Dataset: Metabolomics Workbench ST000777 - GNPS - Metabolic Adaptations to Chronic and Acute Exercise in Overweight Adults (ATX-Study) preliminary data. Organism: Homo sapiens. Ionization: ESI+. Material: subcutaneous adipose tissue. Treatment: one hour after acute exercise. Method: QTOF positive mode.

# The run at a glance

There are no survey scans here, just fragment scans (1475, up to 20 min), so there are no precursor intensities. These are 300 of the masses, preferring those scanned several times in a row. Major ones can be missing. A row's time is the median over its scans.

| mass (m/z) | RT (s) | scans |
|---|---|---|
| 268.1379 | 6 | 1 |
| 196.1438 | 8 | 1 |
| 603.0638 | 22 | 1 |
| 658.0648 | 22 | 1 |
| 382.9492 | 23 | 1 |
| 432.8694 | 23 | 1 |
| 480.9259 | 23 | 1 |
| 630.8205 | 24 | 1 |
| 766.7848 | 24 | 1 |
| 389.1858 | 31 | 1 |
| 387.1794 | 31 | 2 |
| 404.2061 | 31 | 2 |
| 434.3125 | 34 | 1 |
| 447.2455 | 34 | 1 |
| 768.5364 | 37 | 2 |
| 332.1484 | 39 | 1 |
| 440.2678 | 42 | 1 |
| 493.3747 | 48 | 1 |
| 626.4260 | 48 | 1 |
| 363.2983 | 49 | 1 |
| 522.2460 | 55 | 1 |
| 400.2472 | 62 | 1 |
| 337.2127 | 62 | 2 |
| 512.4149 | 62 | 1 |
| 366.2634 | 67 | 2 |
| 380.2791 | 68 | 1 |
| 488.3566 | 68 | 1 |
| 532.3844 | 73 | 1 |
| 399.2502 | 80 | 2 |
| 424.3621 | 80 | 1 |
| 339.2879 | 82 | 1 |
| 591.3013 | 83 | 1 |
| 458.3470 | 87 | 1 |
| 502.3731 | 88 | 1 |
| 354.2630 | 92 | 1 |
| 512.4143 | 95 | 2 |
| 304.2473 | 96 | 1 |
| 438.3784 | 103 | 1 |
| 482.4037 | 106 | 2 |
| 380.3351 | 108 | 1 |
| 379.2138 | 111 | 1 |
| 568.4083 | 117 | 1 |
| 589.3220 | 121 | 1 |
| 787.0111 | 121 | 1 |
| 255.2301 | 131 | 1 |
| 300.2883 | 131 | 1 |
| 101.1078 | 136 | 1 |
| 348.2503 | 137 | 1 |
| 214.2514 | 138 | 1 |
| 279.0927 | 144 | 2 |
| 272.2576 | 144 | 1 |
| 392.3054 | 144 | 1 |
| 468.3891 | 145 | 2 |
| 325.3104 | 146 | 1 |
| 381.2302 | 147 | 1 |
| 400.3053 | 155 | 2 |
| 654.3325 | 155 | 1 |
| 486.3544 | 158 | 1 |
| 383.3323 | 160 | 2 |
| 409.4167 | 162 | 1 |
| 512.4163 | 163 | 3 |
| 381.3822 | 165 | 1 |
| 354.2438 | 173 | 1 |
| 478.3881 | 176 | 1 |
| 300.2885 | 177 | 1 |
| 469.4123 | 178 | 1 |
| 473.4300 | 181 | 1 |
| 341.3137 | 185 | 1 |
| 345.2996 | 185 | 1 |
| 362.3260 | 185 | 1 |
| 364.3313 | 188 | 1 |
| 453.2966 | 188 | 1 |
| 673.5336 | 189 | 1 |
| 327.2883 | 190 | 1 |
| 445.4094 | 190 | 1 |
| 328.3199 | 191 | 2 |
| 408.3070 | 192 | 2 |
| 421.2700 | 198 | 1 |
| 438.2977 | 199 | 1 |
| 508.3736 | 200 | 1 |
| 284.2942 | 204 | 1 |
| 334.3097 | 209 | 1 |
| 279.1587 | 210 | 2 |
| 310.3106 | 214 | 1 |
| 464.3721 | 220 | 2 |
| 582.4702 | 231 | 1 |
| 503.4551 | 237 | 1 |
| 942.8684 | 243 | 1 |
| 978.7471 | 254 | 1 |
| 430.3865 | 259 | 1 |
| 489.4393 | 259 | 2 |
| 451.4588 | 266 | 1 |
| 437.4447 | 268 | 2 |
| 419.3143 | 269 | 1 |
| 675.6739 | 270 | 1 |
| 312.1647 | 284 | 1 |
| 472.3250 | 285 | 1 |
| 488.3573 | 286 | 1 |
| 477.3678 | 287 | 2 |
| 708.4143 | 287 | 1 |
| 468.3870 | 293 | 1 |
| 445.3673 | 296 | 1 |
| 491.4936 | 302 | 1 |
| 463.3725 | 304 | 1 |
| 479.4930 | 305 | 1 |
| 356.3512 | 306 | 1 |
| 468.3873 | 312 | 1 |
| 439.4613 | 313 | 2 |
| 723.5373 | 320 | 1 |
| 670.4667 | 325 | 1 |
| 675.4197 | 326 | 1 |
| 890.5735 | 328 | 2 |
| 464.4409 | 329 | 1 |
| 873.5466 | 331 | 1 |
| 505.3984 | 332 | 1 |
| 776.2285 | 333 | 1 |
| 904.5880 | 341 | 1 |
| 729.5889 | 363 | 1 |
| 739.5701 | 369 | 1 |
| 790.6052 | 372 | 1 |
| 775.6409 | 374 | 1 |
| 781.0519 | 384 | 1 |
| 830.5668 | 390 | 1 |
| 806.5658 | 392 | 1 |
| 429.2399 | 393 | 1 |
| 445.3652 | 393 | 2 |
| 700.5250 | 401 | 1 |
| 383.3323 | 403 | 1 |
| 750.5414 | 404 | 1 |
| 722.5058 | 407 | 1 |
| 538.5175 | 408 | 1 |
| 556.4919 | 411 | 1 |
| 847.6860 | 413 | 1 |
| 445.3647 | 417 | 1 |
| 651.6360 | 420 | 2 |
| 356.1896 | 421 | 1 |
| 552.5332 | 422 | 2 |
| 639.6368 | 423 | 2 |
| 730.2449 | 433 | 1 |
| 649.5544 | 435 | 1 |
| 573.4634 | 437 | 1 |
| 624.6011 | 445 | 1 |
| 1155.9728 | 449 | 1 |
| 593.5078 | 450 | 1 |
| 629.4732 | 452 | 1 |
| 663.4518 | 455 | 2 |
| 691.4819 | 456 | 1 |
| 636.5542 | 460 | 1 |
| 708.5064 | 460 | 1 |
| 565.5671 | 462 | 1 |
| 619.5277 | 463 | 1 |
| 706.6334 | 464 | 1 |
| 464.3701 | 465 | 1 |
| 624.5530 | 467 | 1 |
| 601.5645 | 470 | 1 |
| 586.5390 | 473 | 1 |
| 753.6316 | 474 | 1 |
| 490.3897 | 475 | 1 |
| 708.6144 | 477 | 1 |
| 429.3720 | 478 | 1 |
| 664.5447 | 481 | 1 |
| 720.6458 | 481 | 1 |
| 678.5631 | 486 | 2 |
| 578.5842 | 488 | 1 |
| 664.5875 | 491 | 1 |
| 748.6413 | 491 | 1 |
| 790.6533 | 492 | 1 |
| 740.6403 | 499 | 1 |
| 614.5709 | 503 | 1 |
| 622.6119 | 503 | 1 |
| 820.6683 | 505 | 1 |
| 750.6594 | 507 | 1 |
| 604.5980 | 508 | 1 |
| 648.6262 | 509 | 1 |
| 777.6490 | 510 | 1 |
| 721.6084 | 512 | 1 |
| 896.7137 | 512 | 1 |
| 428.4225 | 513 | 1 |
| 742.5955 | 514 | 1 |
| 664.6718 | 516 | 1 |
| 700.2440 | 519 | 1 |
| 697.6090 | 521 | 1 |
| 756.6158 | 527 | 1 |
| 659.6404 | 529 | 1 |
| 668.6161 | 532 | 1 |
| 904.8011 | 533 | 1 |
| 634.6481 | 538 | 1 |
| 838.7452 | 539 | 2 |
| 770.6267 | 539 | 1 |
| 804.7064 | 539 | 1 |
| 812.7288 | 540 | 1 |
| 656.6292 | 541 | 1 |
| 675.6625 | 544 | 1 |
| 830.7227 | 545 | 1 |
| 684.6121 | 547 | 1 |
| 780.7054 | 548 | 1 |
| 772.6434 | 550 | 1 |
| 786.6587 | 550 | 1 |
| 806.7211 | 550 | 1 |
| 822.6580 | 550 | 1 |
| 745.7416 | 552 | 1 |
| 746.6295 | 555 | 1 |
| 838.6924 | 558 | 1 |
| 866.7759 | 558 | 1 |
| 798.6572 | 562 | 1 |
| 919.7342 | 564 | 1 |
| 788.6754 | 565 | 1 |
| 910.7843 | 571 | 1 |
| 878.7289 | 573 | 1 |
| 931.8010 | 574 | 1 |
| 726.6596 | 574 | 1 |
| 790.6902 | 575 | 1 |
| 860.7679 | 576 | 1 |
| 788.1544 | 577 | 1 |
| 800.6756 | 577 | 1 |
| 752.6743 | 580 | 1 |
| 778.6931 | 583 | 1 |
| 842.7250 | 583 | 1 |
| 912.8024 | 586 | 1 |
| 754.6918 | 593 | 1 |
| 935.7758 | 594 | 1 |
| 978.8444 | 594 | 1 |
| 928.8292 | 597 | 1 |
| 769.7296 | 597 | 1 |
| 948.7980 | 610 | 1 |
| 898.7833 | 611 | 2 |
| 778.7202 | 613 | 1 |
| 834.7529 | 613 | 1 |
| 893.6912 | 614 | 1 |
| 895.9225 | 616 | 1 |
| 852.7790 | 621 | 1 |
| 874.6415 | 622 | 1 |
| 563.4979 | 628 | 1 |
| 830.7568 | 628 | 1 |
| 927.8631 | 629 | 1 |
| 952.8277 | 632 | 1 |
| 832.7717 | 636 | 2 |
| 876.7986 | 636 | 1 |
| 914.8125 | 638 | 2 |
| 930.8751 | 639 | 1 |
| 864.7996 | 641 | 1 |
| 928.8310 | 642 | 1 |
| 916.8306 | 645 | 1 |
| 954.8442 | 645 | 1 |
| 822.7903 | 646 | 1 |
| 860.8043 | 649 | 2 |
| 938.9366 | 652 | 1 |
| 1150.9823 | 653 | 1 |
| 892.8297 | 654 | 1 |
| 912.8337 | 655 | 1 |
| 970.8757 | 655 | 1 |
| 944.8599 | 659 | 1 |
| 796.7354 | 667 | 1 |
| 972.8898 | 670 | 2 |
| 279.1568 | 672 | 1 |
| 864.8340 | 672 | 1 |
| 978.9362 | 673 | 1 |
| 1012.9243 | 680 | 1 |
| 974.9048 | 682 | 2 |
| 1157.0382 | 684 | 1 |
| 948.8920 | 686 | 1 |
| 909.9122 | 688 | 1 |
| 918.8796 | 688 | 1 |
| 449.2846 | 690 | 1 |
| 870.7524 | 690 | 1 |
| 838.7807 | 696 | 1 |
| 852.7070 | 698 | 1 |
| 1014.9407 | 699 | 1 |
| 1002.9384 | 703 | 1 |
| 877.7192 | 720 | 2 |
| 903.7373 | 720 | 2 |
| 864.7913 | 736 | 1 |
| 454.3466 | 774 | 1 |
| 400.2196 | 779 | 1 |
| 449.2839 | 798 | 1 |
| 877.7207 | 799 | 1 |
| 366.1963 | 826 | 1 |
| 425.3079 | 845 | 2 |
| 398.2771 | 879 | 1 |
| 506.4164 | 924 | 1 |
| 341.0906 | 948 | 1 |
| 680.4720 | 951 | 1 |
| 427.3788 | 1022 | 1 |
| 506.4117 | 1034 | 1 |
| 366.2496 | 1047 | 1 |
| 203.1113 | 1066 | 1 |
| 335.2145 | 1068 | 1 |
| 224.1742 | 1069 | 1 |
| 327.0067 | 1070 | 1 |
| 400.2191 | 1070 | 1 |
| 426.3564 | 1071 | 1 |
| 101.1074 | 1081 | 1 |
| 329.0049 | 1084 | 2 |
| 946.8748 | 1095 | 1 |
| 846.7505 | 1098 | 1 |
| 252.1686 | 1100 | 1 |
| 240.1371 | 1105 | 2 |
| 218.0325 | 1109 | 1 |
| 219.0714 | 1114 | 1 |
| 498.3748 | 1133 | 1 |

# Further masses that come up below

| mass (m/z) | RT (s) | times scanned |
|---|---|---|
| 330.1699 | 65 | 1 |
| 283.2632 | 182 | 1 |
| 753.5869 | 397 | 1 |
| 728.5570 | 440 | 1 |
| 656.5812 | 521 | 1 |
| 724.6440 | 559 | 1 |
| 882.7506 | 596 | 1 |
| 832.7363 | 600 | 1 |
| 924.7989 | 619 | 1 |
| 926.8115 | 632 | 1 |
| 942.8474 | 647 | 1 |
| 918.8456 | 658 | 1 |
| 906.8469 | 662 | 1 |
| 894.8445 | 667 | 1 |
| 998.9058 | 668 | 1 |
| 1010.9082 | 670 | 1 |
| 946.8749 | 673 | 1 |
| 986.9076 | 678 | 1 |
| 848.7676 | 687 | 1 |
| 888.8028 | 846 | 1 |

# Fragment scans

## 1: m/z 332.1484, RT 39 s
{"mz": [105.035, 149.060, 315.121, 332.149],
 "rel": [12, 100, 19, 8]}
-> Likely Diethylene glycol dibenzoate, O=C(OCCOCCOC(=O)c1ccccc1)c1ccccc1 (C18H18O5, [M+NH4]+). Estimated probability 0.87. Class: Benzene and substituted derivatives.
Peak assignments:
- 149.060 C9H9O2+ (piece *CCOC(=O)c1ccccc1)
- 315.121 C18H19O5+
- 332.149 C18H22NO5+ precursor
Ranked candidates for C18H18O5 [M+NH4]+:
- 0.87 Diethylene glycol dibenzoate, O=C(OCCOCCOC(=O)c1ccccc1)c1ccccc1
- 0.13 other

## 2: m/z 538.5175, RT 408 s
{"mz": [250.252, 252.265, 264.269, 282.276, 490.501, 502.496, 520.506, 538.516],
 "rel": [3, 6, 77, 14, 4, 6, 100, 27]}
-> Lipid Cer 18:1;O2/16:0 (C34H67NO3, [M+H]+), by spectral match. Class: ceramide.
Peak assignments:
- 264.269 C18H34N+
- 490.501 C33H64NO+
- 502.496 C34H64NO+
- 520.506 C34H66NO2+
- 538.516 C34H68NO3+ precursor

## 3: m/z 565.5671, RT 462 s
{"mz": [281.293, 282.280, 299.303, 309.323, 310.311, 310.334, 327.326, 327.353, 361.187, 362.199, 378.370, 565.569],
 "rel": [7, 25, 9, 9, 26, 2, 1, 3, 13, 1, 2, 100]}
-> [M+H]+ of C36H72N2O2; a weak lead is N-[2-(hexadecanoylamino)ethyl]octadecanamide, CCCCCCCCCCCCCCCCCC(=O)NCCNC(=O)CCCCCCCCCCCCCCC or something close to it. A better scan would help confirm this. Estimated probability 0.69.
Peak assignments:
- 282.280 C18H36NO+
- 310.311 C20H40NO+
- 565.569 C36H73N2O2+ precursor

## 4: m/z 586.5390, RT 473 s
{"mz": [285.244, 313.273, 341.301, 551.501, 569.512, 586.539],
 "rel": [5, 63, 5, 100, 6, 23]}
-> [M+NH4]+ of DG 16:0_16:0, C35H68O5 (rule-based lipid annotation). Branching and the place of the chain on the backbone are not determined.
Peak assignments:
- 285.244 C17H33O3+
- 313.273 C19H37O3+
- 551.501 C35H67O4+
- 569.512 C35H69O5+
- 586.539 C35H72NO5+ precursor

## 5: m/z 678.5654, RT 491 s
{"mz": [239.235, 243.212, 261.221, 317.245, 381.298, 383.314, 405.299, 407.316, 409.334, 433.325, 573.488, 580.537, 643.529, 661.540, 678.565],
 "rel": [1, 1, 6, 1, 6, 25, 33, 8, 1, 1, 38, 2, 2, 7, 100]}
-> Level 3: TG 38:3 | C41H72O6 | [M+NH4]+. Only the total of carbons and double bonds is known.
Peak assignments:
- 261.221 C18H29O+
- 381.298 C23H41O4+
- 383.314 C23H43O4+
- 405.299 C25H41O4+
- 407.316 C25H43O4+
- 573.488 C37H65O4+
- 643.529 C41H71O5+
- 661.540 C41H73O6+
- 678.565 C41H76NO6+ precursor

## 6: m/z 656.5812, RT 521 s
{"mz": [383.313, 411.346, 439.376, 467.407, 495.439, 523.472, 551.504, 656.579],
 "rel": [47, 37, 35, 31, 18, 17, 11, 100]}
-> Lipid: TG 36:0 (C39H74O6, [M+NH4]+). Only the total of carbons and double bonds is known.
Peak assignments:
- 383.313 C23H43O4+
- 411.346 C25H47O4+
- 439.376 C27H51O4+
- 467.407 C29H55O4+
- 495.439 C31H59O4+
- 523.472 C33H63O4+
- 551.504 C35H67O4+
- 656.579 C39H78NO6+ precursor

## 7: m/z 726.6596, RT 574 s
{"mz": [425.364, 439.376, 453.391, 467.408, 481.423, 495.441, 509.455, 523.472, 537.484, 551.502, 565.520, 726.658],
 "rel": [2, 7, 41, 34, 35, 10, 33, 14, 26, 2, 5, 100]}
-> Level 3: TG 41:0 | C44H84O6 | [M+NH4]+.
Peak assignments:
- 425.364 C26H49O4+
- 439.376 C27H51O4+
- 453.391 C28H53O4+
- 467.408 C29H55O4+
- 481.423 C30H57O4+
- 495.441 C31H59O4+
- 509.455 C32H61O4+
- 523.472 C33H63O4+
- 551.502 C35H67O4+
- 565.520 C36H69O4+
- 726.658 C44H88NO6+ precursor

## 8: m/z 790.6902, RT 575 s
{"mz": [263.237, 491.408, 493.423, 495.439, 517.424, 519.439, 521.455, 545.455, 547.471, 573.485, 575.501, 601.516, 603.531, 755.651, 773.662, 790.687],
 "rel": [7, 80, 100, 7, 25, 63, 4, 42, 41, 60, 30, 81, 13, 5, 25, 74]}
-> triacylglycerol; TG 46:3; C49H88O6; [M+NH4]+. Only the total of carbons and double bonds is known.
Peak assignments:
- 263.237 C18H31O+
- 491.408 C31H55O4+
- 493.423 C31H57O4+
- 495.439 C31H59O4+
- 517.424 C33H57O4+
- 519.439 C33H59O4+
- 521.455 C33H61O4+
- 545.455 C35H61O4+
- 547.471 C35H63O4+
- 573.485 C37H65O4+
- 575.501 C37H67O4+
- 601.516 C39H69O4+
- 755.651 C49H87O5+
- 773.662 C49H89O6+
- 790.687 C49H92NO6+ precursor

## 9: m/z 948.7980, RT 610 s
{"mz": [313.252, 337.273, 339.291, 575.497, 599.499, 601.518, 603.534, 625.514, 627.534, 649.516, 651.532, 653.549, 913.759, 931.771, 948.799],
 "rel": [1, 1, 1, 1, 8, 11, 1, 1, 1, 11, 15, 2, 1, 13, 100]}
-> Lipid: TG 58:8 (C61H102O6, [M+NH4]+). Sum composition; the individual chains are not resolved.
Peak assignments:
- 313.252 C22H33O+
- 337.273 C21H37O3+
- 339.291 C21H39O3+
- 601.518 C39H69O4+
- 603.534 C39H71O4+
- 627.534 C41H71O4+
- 649.516 C43H69O4+
- 651.532 C43H71O4+
- 653.549 C43H73O4+
- 913.759 C61H101O5+
- 931.771 C61H103O6+
- 948.799 C61H106NO6+ precursor

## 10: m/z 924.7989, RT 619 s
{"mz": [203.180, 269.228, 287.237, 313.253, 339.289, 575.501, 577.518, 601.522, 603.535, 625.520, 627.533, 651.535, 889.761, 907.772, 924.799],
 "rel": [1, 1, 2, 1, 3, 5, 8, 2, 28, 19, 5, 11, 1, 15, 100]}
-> triacylglycerol; TG 56:6; C59H102O6; [M+NH4]+.
Peak assignments:
- 269.228 C20H29+
- 287.237 C20H31O+
- 313.253 C22H33O+
- 339.289 C21H39O3+
- 575.501 C37H67O4+
- 577.518 C37H69O4+
- 601.522 C39H69O4+
- 603.535 C39H71O4+
- 625.520 C41H69O4+
- 627.533 C41H71O4+
- 651.535 C43H71O4+
- 889.761 C59H101O5+
- 907.772 C59H103O6+
- 924.799 C59H106NO6+ precursor

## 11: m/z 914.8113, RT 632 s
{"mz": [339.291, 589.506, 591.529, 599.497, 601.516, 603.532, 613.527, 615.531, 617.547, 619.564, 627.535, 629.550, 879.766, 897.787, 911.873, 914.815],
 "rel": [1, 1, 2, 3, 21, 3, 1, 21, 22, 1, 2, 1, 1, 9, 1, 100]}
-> [M+NH4]+ of TG 55:4, C58H104O6 (rule-based lipid annotation). Only the total of carbons and double bonds is known.
Peak assignments:
- 601.516 C39H69O4+
- 603.532 C39H71O4+
- 617.547 C40H73O4+
- 627.535 C41H71O4+
- 629.550 C41H73O4+
- 897.787 C58H105O6+
- 914.815 C58H108NO6+ precursor

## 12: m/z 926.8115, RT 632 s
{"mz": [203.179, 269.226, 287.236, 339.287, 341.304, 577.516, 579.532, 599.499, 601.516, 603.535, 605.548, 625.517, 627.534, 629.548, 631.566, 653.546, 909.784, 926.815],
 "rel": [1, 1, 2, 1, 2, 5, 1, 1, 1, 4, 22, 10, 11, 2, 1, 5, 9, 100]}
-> [M+NH4]+ of TG 56:5, C59H104O6 (rule-based lipid annotation).
Peak assignments:
- 203.179 C15H23+
- 269.226 C20H29+
- 287.236 C20H31O+
- 341.304 C21H41O3+
- 579.532 C37H71O4+
- 603.535 C39H71O4+
- 605.548 C39H73O4+
- 625.517 C41H69O4+
- 627.534 C41H71O4+
- 629.548 C41H73O4+
- 926.815 C59H108NO6+ precursor

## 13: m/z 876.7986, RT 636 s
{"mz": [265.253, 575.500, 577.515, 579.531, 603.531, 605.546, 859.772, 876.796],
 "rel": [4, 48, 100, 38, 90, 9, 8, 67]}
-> triacylglycerol; TG 52:2; C55H102O6; [M+NH4]+.
Peak assignments:
- 265.253 C18H33O+
- 575.500 C37H67O4+
- 859.772 C55H103O6+
- 876.796 C55H106NO6+ precursor

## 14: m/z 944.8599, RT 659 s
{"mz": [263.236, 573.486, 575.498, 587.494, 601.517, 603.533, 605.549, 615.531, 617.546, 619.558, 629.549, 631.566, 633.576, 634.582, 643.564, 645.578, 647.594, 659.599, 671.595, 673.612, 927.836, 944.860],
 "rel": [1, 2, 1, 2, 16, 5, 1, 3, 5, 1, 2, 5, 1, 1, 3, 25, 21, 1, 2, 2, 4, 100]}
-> Lipid: TG 57:3 (C60H110O6, [M+NH4]+).
Peak assignments:
- 573.486 C37H65O4+
- 601.517 C39H69O4+
- 603.533 C39H71O4+
- 629.549 C41H73O4+
- 631.566 C41H75O4+
- 643.564 C42H75O4+
- 645.578 C42H77O4+
- 647.594 C42H79O4+
- 671.595 C44H79O4+
- 673.612 C44H81O4+
- 927.836 C60H111O6+
- 944.860 C60H114NO6+ precursor

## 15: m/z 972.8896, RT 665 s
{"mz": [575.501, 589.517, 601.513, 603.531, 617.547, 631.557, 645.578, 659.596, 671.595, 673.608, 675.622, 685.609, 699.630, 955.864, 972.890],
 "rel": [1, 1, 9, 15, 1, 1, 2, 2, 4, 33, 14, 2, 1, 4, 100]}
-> [M+NH4]+ of TG 59:3, C62H114O6 (rule-based lipid annotation). Only the total of carbons and double bonds is known.
Peak assignments:
- 603.531 C39H71O4+
- 617.547 C40H73O4+
- 645.578 C42H77O4+
- 659.596 C43H79O4+
- 671.595 C44H79O4+
- 955.864 C62H115O6+
- 972.890 C62H118NO6+ precursor

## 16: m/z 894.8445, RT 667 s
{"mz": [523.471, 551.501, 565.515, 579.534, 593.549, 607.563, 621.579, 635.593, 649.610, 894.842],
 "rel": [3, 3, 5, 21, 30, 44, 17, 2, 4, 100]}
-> Level 3: TG 53:0 | C56H108O6 | [M+NH4]+. Only the total of carbons and double bonds is known.
Peak assignments:
- 523.471 C33H63O4+
- 551.501 C35H67O4+
- 579.534 C37H71O4+
- 593.549 C38H73O4+
- 607.563 C39H75O4+
- 621.579 C40H77O4+
- 649.610 C42H81O4+
- 894.842 C56H112NO6+ precursor

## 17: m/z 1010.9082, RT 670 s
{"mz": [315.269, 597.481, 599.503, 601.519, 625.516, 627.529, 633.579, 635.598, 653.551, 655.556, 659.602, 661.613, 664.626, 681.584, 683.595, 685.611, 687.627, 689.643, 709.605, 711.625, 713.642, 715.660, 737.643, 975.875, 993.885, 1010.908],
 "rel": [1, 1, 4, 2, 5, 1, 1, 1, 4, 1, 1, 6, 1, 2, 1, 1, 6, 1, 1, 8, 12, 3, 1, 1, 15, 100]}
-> Level 3: TG 62:5 | C65H116O6 | [M+NH4]+.
Peak assignments:
- 315.269 C22H35O+
- 599.503 C39H67O4+
- 601.519 C39H69O4+
- 625.516 C41H69O4+
- 633.579 C41H77O4+
- 635.598 C41H79O4+
- 653.551 C43H73O4+
- 661.613 C43H81O4+
- 681.584 C45H77O4+
- 683.595 C45H79O4+
- 685.611 C45H81O4+
- 687.627 C45H83O4+
- 689.643 C45H85O4+
- 711.625 C47H83O4+
- 713.642 C47H85O4+
- 715.660 C47H87O4+
- 737.643 C49H85O4+
- 975.875 C65H115O5+
- 993.885 C65H117O6+
- 1010.908 C65H120NO6+ precursor

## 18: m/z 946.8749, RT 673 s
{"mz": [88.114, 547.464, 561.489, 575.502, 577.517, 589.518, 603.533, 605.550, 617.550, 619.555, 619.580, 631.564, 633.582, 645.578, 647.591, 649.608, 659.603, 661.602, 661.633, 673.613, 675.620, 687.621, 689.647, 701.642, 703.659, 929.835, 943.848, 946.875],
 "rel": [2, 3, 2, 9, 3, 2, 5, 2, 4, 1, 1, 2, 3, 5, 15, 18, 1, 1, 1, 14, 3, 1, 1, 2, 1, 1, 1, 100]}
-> [M+NH4]+ of TG 57:2, C60H112O6 (rule-based lipid annotation).
Peak assignments:
- 561.489 C36H65O4+
- 575.502 C37H67O4+
- 577.517 C37H69O4+
- 589.518 C38H69O4+
- 603.533 C39H71O4+
- 605.550 C39H73O4+
- 617.550 C40H73O4+
- 631.564 C41H75O4+
- 633.582 C41H77O4+
- 673.613 C44H81O4+
- 701.642 C46H85O4+
- 946.875 C60H116NO6+ precursor

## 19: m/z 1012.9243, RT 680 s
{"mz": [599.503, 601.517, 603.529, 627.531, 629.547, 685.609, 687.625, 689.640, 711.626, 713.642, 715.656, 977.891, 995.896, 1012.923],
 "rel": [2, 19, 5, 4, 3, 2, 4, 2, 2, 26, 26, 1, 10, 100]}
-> [M+NH4]+ of TG 62:4, C65H118O6 (rule-based lipid annotation). Sum composition; the individual chains are not resolved.
Peak assignments:
- 599.503 C39H67O4+
- 601.517 C39H69O4+
- 629.547 C41H73O4+
- 685.609 C45H81O4+
- 687.625 C45H83O4+
- 711.626 C47H83O4+
- 713.642 C47H85O4+
- 715.656 C47H87O4+
- 977.891 C65H117O5+
- 995.896 C65H119O6+
- 1012.923 C65H122NO6+ precursor

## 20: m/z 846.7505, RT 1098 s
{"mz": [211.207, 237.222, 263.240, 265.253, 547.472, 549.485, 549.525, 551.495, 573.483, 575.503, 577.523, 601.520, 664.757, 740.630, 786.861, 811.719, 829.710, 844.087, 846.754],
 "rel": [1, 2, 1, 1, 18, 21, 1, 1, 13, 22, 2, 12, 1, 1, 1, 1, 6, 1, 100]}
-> [M+NH4]+ of TG 50:3, C53H96O6 (rule-based lipid annotation).
Peak assignments:
- 237.222 C16H29O+
- 265.253 C18H33O+
- 547.472 C35H63O4+
- 549.485 C35H65O4+
- 549.525 C36H69O3+
- 575.503 C37H67O4+
- 601.520 C39H69O4+
- 811.719 C53H95O5+
- 846.754 C53H100NO6+ precursor

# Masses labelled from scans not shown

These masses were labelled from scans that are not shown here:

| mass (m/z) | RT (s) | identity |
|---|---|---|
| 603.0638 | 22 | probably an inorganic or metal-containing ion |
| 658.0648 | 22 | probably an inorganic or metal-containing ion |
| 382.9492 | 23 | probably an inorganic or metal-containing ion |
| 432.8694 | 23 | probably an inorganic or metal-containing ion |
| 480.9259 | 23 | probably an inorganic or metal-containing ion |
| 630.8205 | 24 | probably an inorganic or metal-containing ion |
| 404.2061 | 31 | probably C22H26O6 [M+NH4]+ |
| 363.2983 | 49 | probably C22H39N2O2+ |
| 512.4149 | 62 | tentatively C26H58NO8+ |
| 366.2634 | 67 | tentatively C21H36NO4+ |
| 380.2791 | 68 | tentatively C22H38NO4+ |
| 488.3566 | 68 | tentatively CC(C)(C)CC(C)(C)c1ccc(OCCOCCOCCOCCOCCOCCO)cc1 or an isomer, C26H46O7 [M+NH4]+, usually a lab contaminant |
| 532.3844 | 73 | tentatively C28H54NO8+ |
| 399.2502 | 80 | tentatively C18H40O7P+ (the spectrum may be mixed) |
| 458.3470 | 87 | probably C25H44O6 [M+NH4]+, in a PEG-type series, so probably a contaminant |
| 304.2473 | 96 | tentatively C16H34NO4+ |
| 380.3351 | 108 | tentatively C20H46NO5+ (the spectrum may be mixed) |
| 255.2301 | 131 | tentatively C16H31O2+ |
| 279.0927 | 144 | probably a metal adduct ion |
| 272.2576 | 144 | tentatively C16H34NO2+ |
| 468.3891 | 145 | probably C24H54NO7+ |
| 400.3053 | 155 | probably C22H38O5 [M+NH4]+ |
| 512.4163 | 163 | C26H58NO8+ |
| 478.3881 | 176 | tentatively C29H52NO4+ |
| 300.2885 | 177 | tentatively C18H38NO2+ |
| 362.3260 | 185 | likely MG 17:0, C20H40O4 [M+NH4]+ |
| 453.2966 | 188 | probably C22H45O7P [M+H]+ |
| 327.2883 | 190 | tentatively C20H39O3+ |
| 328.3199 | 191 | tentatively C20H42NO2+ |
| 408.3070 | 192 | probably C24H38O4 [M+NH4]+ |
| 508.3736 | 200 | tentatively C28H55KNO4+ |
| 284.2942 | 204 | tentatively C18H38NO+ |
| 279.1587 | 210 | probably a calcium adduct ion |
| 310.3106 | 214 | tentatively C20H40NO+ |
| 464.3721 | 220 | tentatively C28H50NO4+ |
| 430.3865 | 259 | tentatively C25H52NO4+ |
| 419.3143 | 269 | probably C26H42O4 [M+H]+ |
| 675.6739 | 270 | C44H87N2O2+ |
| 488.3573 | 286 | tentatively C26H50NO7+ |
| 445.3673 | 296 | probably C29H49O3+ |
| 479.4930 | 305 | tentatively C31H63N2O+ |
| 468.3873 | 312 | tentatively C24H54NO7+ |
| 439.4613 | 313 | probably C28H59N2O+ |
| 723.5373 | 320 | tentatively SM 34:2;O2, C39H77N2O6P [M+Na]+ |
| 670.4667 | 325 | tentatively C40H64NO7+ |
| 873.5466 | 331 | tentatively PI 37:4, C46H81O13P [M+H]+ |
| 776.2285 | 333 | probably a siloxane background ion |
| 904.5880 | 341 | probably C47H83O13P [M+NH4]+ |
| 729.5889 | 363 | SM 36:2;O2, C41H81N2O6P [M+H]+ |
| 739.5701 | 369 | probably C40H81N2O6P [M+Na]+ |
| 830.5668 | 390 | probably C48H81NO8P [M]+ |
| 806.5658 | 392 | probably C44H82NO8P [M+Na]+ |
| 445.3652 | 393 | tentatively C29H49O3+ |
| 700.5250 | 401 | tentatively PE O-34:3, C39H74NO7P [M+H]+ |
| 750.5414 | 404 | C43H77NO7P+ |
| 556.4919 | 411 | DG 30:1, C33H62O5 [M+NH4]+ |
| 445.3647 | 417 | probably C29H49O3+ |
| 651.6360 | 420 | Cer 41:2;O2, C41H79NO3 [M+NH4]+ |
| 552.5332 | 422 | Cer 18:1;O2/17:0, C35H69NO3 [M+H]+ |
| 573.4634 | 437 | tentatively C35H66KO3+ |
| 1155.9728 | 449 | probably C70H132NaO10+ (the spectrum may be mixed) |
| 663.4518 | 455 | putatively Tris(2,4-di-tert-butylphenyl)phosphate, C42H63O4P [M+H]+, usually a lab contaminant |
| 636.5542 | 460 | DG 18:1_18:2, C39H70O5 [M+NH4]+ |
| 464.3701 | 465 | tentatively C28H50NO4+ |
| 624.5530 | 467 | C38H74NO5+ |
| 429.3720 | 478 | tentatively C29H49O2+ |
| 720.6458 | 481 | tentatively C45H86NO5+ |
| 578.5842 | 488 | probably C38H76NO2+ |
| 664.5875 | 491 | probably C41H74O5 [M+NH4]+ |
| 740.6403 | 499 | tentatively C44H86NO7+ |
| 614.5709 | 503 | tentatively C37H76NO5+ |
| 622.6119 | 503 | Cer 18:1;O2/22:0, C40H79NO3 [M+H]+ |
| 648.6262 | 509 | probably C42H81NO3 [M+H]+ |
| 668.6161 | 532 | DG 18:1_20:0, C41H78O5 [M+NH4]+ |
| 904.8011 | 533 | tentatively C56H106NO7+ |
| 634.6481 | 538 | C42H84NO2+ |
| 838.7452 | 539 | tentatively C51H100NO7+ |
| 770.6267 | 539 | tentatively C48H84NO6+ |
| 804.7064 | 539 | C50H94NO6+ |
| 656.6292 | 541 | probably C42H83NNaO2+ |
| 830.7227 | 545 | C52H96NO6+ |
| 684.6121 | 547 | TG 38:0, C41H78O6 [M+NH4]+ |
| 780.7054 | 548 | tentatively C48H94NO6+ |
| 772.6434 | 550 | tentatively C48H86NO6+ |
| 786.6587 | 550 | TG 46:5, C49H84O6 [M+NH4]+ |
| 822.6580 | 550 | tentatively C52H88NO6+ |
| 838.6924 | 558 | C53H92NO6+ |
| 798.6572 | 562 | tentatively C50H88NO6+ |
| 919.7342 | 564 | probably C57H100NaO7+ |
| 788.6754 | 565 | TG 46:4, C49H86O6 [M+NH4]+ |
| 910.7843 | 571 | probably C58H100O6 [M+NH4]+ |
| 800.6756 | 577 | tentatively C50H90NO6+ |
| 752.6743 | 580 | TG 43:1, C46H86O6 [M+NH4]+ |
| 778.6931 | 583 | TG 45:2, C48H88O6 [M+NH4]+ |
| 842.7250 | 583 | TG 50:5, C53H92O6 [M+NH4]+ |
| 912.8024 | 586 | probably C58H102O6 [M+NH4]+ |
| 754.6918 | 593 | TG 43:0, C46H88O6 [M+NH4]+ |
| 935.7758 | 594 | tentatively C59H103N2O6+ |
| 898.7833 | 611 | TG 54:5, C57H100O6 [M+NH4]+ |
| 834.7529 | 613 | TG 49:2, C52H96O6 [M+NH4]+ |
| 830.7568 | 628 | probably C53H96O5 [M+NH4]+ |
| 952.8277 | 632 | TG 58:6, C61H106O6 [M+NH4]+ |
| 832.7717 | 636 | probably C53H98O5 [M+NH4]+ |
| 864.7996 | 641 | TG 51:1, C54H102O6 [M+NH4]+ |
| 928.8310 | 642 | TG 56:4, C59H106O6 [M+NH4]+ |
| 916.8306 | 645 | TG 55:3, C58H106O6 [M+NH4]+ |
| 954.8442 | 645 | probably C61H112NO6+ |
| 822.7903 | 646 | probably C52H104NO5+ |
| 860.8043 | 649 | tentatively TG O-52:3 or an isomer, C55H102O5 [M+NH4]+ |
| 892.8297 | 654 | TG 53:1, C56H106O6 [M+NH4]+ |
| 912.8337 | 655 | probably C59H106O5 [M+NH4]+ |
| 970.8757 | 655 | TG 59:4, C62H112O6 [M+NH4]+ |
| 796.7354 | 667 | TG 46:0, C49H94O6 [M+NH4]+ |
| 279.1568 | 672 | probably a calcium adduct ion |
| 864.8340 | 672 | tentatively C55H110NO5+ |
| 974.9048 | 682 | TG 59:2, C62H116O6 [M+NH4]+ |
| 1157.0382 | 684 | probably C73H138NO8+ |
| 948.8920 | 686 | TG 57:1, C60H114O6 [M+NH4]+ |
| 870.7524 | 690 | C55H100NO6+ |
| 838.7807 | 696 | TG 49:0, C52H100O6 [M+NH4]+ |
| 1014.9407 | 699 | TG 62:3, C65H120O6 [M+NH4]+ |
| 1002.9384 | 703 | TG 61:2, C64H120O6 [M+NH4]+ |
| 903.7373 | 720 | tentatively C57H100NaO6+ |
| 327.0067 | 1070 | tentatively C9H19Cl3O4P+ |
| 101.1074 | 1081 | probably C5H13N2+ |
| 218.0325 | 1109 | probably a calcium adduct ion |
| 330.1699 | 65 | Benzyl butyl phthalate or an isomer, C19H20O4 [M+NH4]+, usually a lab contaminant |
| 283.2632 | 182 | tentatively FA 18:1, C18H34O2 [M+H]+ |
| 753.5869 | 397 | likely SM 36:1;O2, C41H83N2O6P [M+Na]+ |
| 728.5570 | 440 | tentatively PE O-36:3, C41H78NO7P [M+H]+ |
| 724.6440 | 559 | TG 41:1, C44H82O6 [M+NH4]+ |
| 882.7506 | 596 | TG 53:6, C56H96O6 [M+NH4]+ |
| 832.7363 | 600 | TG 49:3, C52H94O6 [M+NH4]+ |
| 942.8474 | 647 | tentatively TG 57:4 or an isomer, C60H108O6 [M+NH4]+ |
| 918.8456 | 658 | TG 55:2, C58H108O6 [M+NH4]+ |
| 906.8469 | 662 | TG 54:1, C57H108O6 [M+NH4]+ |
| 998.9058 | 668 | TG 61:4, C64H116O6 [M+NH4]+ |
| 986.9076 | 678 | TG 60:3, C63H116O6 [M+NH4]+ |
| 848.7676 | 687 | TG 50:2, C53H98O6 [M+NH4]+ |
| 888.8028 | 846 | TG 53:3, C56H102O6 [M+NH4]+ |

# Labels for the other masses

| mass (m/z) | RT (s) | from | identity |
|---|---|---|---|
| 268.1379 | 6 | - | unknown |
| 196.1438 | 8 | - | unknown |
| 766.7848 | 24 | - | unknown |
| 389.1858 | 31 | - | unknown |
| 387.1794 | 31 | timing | probably [M+H]+ of the molecule that gives 404.2061 (C22H26O6) |
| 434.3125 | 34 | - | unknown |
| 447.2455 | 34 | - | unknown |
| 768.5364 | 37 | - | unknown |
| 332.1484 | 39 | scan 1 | likely Diethylene glycol dibenzoate, C18H18O5 [M+NH4]+, usually a lab contaminant |
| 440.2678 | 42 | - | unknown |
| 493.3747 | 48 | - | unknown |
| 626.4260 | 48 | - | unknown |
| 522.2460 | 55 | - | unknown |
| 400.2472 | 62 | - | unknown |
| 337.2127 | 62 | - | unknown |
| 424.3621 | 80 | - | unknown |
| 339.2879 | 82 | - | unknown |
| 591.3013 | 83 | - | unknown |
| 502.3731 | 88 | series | probably a PEG-type polymer or detergent, in a series with steps of C2H4O |
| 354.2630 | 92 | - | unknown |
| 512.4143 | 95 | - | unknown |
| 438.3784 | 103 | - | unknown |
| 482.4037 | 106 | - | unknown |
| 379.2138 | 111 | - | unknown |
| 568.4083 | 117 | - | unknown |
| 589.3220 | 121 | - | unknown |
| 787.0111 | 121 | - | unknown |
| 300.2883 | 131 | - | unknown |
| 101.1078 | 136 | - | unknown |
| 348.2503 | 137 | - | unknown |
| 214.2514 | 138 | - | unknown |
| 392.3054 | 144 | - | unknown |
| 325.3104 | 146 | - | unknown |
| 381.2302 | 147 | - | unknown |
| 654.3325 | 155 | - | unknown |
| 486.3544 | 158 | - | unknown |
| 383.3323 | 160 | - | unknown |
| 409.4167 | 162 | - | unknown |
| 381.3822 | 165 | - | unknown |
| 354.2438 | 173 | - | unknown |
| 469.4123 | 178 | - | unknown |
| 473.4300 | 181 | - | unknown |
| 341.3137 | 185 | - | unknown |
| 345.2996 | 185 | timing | probably [M+H]+ of the molecule that gives 362.3260 (likely MG 17:0) |
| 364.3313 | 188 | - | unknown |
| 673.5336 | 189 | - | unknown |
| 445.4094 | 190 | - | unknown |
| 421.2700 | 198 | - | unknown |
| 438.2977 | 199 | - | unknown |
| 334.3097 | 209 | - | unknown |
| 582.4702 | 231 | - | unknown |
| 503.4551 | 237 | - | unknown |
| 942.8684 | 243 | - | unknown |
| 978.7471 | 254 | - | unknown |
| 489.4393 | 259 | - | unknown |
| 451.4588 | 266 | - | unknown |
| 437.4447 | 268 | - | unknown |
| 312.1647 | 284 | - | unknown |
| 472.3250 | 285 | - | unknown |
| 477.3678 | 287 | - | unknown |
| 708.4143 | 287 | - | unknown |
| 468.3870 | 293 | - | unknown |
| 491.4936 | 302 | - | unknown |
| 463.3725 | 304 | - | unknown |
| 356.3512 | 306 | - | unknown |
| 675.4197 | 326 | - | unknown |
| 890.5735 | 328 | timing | probably [M+NH4]+ of the molecule that gives 873.5466 (tentatively PI 37:4) |
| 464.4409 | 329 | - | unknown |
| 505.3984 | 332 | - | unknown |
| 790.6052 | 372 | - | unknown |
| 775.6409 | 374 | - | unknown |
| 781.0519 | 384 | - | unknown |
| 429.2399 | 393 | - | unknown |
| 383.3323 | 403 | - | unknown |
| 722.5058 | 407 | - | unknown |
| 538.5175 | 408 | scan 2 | putatively Cer 18:1;O2/16:0, C34H67NO3 [M+H]+ |
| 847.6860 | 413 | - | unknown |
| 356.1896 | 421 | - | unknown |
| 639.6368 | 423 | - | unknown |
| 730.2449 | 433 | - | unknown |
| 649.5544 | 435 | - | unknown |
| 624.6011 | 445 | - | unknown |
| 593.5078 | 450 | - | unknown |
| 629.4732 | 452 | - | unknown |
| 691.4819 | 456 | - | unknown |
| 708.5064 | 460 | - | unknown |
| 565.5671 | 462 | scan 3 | tentatively N-[2-(hexadecanoylamino)ethyl]octadecanamide or an isomer, C36H72N2O2 [M+H]+, usually a lab contaminant |
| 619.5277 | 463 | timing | probably [M+H]+ of the molecule that gives 636.5542 (DG 18:1_18:2) |
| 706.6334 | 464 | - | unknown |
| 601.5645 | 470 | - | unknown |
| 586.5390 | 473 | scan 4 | DG 16:0_16:0, C35H68O5 [M+NH4]+ |
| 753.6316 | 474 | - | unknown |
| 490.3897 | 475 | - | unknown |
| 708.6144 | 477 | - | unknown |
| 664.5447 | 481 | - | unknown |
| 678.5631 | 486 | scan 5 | TG 38:3, C41H72O6 [M+NH4]+ |
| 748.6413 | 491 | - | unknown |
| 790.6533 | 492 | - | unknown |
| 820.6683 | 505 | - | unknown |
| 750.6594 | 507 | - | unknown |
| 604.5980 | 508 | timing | probably [M+H-H2O]+ of the molecule that gives 622.6119 (Cer 18:1;O2/22:0) |
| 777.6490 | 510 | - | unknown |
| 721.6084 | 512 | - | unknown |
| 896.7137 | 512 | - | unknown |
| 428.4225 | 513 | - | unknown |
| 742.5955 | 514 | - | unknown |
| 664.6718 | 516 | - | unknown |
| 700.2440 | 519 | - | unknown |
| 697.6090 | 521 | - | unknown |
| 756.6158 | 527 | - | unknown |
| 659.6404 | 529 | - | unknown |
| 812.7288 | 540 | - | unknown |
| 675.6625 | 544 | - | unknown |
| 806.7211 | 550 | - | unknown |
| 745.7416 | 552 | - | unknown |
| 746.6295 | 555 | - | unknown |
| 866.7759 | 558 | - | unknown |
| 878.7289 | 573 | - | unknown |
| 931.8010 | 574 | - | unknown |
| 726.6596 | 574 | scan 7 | TG 41:0, C44H84O6 [M+NH4]+ |
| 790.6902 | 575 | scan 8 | TG 46:3, C49H88O6 [M+NH4]+ |
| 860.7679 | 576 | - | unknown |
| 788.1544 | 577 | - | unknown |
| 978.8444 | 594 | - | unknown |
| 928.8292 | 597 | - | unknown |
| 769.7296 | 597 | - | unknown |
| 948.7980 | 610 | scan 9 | TG 58:8, C61H102O6 [M+NH4]+ |
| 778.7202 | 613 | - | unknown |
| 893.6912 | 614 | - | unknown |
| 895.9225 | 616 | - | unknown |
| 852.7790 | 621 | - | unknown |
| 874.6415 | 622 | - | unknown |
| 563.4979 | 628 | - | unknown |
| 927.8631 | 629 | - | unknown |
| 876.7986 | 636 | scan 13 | TG 52:2, C55H102O6 [M+NH4]+ |
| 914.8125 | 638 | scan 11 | TG 55:4, C58H104O6 [M+NH4]+ |
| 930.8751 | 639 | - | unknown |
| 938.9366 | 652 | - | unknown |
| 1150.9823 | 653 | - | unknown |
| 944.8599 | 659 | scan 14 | TG 57:3, C60H110O6 [M+NH4]+ |
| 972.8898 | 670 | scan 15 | TG 59:3, C62H114O6 [M+NH4]+ |
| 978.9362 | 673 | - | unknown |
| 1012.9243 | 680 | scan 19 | TG 62:4, C65H118O6 [M+NH4]+ |
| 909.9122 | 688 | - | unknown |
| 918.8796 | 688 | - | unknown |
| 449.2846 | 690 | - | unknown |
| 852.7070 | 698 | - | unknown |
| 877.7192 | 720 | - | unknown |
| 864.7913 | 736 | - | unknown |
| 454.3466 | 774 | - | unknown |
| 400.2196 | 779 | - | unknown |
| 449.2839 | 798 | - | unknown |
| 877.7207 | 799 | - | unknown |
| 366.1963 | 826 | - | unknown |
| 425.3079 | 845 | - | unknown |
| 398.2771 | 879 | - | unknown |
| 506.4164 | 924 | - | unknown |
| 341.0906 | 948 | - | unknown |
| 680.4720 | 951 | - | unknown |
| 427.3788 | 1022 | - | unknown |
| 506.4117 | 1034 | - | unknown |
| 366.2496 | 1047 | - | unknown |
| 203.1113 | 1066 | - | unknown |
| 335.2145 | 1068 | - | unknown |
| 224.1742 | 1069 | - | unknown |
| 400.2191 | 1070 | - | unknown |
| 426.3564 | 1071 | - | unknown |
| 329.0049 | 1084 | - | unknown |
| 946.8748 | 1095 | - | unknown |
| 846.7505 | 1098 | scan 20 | TG 50:3, C53H96O6 [M+NH4]+ |
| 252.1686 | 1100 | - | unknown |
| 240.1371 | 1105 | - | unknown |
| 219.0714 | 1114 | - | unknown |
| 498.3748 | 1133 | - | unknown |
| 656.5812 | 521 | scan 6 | TG 36:0, C39H74O6 [M+NH4]+ |
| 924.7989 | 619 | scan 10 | TG 56:6, C59H102O6 [M+NH4]+ |
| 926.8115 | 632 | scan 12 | TG 56:5, C59H104O6 [M+NH4]+ |
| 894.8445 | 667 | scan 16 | TG 53:0, C56H108O6 [M+NH4]+ |
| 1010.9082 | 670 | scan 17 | TG 62:5, C65H116O6 [M+NH4]+ |
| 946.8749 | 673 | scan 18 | TG 57:2, C60H112O6 [M+NH4]+ |

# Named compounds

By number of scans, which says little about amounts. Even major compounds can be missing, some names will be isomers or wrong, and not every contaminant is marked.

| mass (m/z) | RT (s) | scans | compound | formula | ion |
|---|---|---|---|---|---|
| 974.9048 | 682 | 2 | TG 59:2 | C62H116O6 | [M+NH4]+ |
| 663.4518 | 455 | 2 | putatively Tris(2,4-di-tert-butylphenyl)phosphate, usually a lab contaminant | C42H63O4P | [M+H]+ |
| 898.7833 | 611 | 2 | TG 54:5 | C57H100O6 | [M+NH4]+ |
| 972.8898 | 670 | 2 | TG 59:3 | C62H114O6 | [M+NH4]+ |
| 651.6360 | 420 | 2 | Cer 41:2;O2 | C41H79NO3 | [M+NH4]+ |
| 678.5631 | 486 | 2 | TG 38:3 | C41H72O6 | [M+NH4]+ |
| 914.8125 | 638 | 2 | TG 55:4 | C58H104O6 | [M+NH4]+ |
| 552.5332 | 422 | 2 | Cer 18:1;O2/17:0 | C35H69NO3 | [M+H]+ |
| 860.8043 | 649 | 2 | tentatively TG O-52:3 or an isomer | C55H102O5 | [M+NH4]+ |
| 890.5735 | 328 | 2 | tentatively PI 37:4 | C46H81O13P | probably [M+NH4]+ |
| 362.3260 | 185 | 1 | likely MG 17:0 | C20H40O4 | [M+NH4]+ |
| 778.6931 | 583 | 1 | TG 45:2 | C48H88O6 | [M+NH4]+ |
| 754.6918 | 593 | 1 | TG 43:0 | C46H88O6 | [M+NH4]+ |
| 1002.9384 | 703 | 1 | TG 61:2 | C64H120O6 | [M+NH4]+ |
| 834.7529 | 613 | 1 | TG 49:2 | C52H96O6 | [M+NH4]+ |
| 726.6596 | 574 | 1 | TG 41:0 | C44H84O6 | [M+NH4]+ |
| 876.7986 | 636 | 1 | TG 52:2 | C55H102O6 | [M+NH4]+ |
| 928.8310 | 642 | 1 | TG 56:4 | C59H106O6 | [M+NH4]+ |
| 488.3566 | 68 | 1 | tentatively CC(C)(C)CC(C)(C)c1ccc(OCCOCCOCCOCCOCCOCCO)cc1 or an isomer, usually a lab contaminant | C26H46O7 | [M+NH4]+ |
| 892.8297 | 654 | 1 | TG 53:1 | C56H106O6 | [M+NH4]+ |
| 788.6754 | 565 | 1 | TG 46:4 | C49H86O6 | [M+NH4]+ |
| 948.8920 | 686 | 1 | TG 57:1 | C60H114O6 | [M+NH4]+ |
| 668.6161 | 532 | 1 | DG 18:1_20:0 | C41H78O5 | [M+NH4]+ |
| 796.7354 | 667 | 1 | TG 46:0 | C49H94O6 | [M+NH4]+ |
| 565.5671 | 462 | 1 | tentatively N-[2-(hexadecanoylamino)ethyl]octadecanamide or an isomer, usually a lab contaminant | C36H72N2O2 | [M+H]+ |
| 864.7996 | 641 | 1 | TG 51:1 | C54H102O6 | [M+NH4]+ |
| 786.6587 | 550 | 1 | TG 46:5 | C49H84O6 | [M+NH4]+ |
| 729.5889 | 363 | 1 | SM 36:2;O2 | C41H81N2O6P | [M+H]+ |
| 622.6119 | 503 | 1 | Cer 18:1;O2/22:0 | C40H79NO3 | [M+H]+ |
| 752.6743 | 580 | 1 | TG 43:1 | C46H86O6 | [M+NH4]+ |
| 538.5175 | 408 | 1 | putatively Cer 18:1;O2/16:0 | C34H67NO3 | [M+H]+ |
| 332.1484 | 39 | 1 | likely Diethylene glycol dibenzoate, usually a lab contaminant | C18H18O5 | [M+NH4]+ |
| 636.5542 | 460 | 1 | DG 18:1_18:2 | C39H70O5 | [M+NH4]+ |
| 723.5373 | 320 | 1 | tentatively SM 34:2;O2 | C39H77N2O6P | [M+Na]+ |
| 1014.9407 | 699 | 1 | TG 62:3 | C65H120O6 | [M+NH4]+ |
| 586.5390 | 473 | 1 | DG 16:0_16:0 | C35H68O5 | [M+NH4]+ |
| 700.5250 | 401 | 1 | tentatively PE O-34:3 | C39H74NO7P | [M+H]+ |
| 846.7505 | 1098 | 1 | TG 50:3 | C53H96O6 | [M+NH4]+ |
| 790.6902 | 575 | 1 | TG 46:3 | C49H88O6 | [M+NH4]+ |
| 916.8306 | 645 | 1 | TG 55:3 | C58H106O6 | [M+NH4]+ |
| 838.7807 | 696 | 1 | TG 49:0 | C52H100O6 | [M+NH4]+ |
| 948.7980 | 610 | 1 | TG 58:8 | C61H102O6 | [M+NH4]+ |
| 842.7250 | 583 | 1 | TG 50:5 | C53H92O6 | [M+NH4]+ |
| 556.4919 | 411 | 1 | DG 30:1 | C33H62O5 | [M+NH4]+ |
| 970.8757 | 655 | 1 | TG 59:4 | C62H112O6 | [M+NH4]+ |
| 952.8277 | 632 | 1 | TG 58:6 | C61H106O6 | [M+NH4]+ |
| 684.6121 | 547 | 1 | TG 38:0 | C41H78O6 | [M+NH4]+ |
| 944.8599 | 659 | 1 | TG 57:3 | C60H110O6 | [M+NH4]+ |
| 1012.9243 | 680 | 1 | TG 62:4 | C65H118O6 | [M+NH4]+ |
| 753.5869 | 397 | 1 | likely SM 36:1;O2 | C41H83N2O6P | [M+Na]+ |
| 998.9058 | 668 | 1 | TG 61:4 | C64H116O6 | [M+NH4]+ |
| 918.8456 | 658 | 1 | TG 55:2 | C58H108O6 | [M+NH4]+ |
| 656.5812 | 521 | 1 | TG 36:0 | C39H74O6 | [M+NH4]+ |
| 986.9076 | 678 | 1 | TG 60:3 | C63H116O6 | [M+NH4]+ |
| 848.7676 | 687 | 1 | TG 50:2 | C53H98O6 | [M+NH4]+ |
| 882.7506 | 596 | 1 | TG 53:6 | C56H96O6 | [M+NH4]+ |
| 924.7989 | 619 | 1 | TG 56:6 | C59H102O6 | [M+NH4]+ |
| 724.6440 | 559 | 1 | TG 41:1 | C44H82O6 | [M+NH4]+ |
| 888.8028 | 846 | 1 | TG 53:3 | C56H102O6 | [M+NH4]+ |
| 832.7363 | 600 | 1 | TG 49:3 | C52H94O6 | [M+NH4]+ |
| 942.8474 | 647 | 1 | tentatively TG 57:4 or an isomer | C60H108O6 | [M+NH4]+ |
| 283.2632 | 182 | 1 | tentatively FA 18:1 | C18H34O2 | [M+H]+ |
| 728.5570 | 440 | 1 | tentatively PE O-36:3 | C41H78NO7P | [M+H]+ |
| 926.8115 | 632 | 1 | TG 56:5 | C59H104O6 | [M+NH4]+ |
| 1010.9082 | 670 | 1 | TG 62:5 | C65H116O6 | [M+NH4]+ |
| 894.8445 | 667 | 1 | TG 53:0 | C56H108O6 | [M+NH4]+ |
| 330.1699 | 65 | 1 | Benzyl butyl phthalate or an isomer, usually a lab contaminant | C19H20O4 | [M+NH4]+ |
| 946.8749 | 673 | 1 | TG 57:2 | C60H112O6 | [M+NH4]+ |
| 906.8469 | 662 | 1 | TG 54:1 | C57H108O6 | [M+NH4]+ |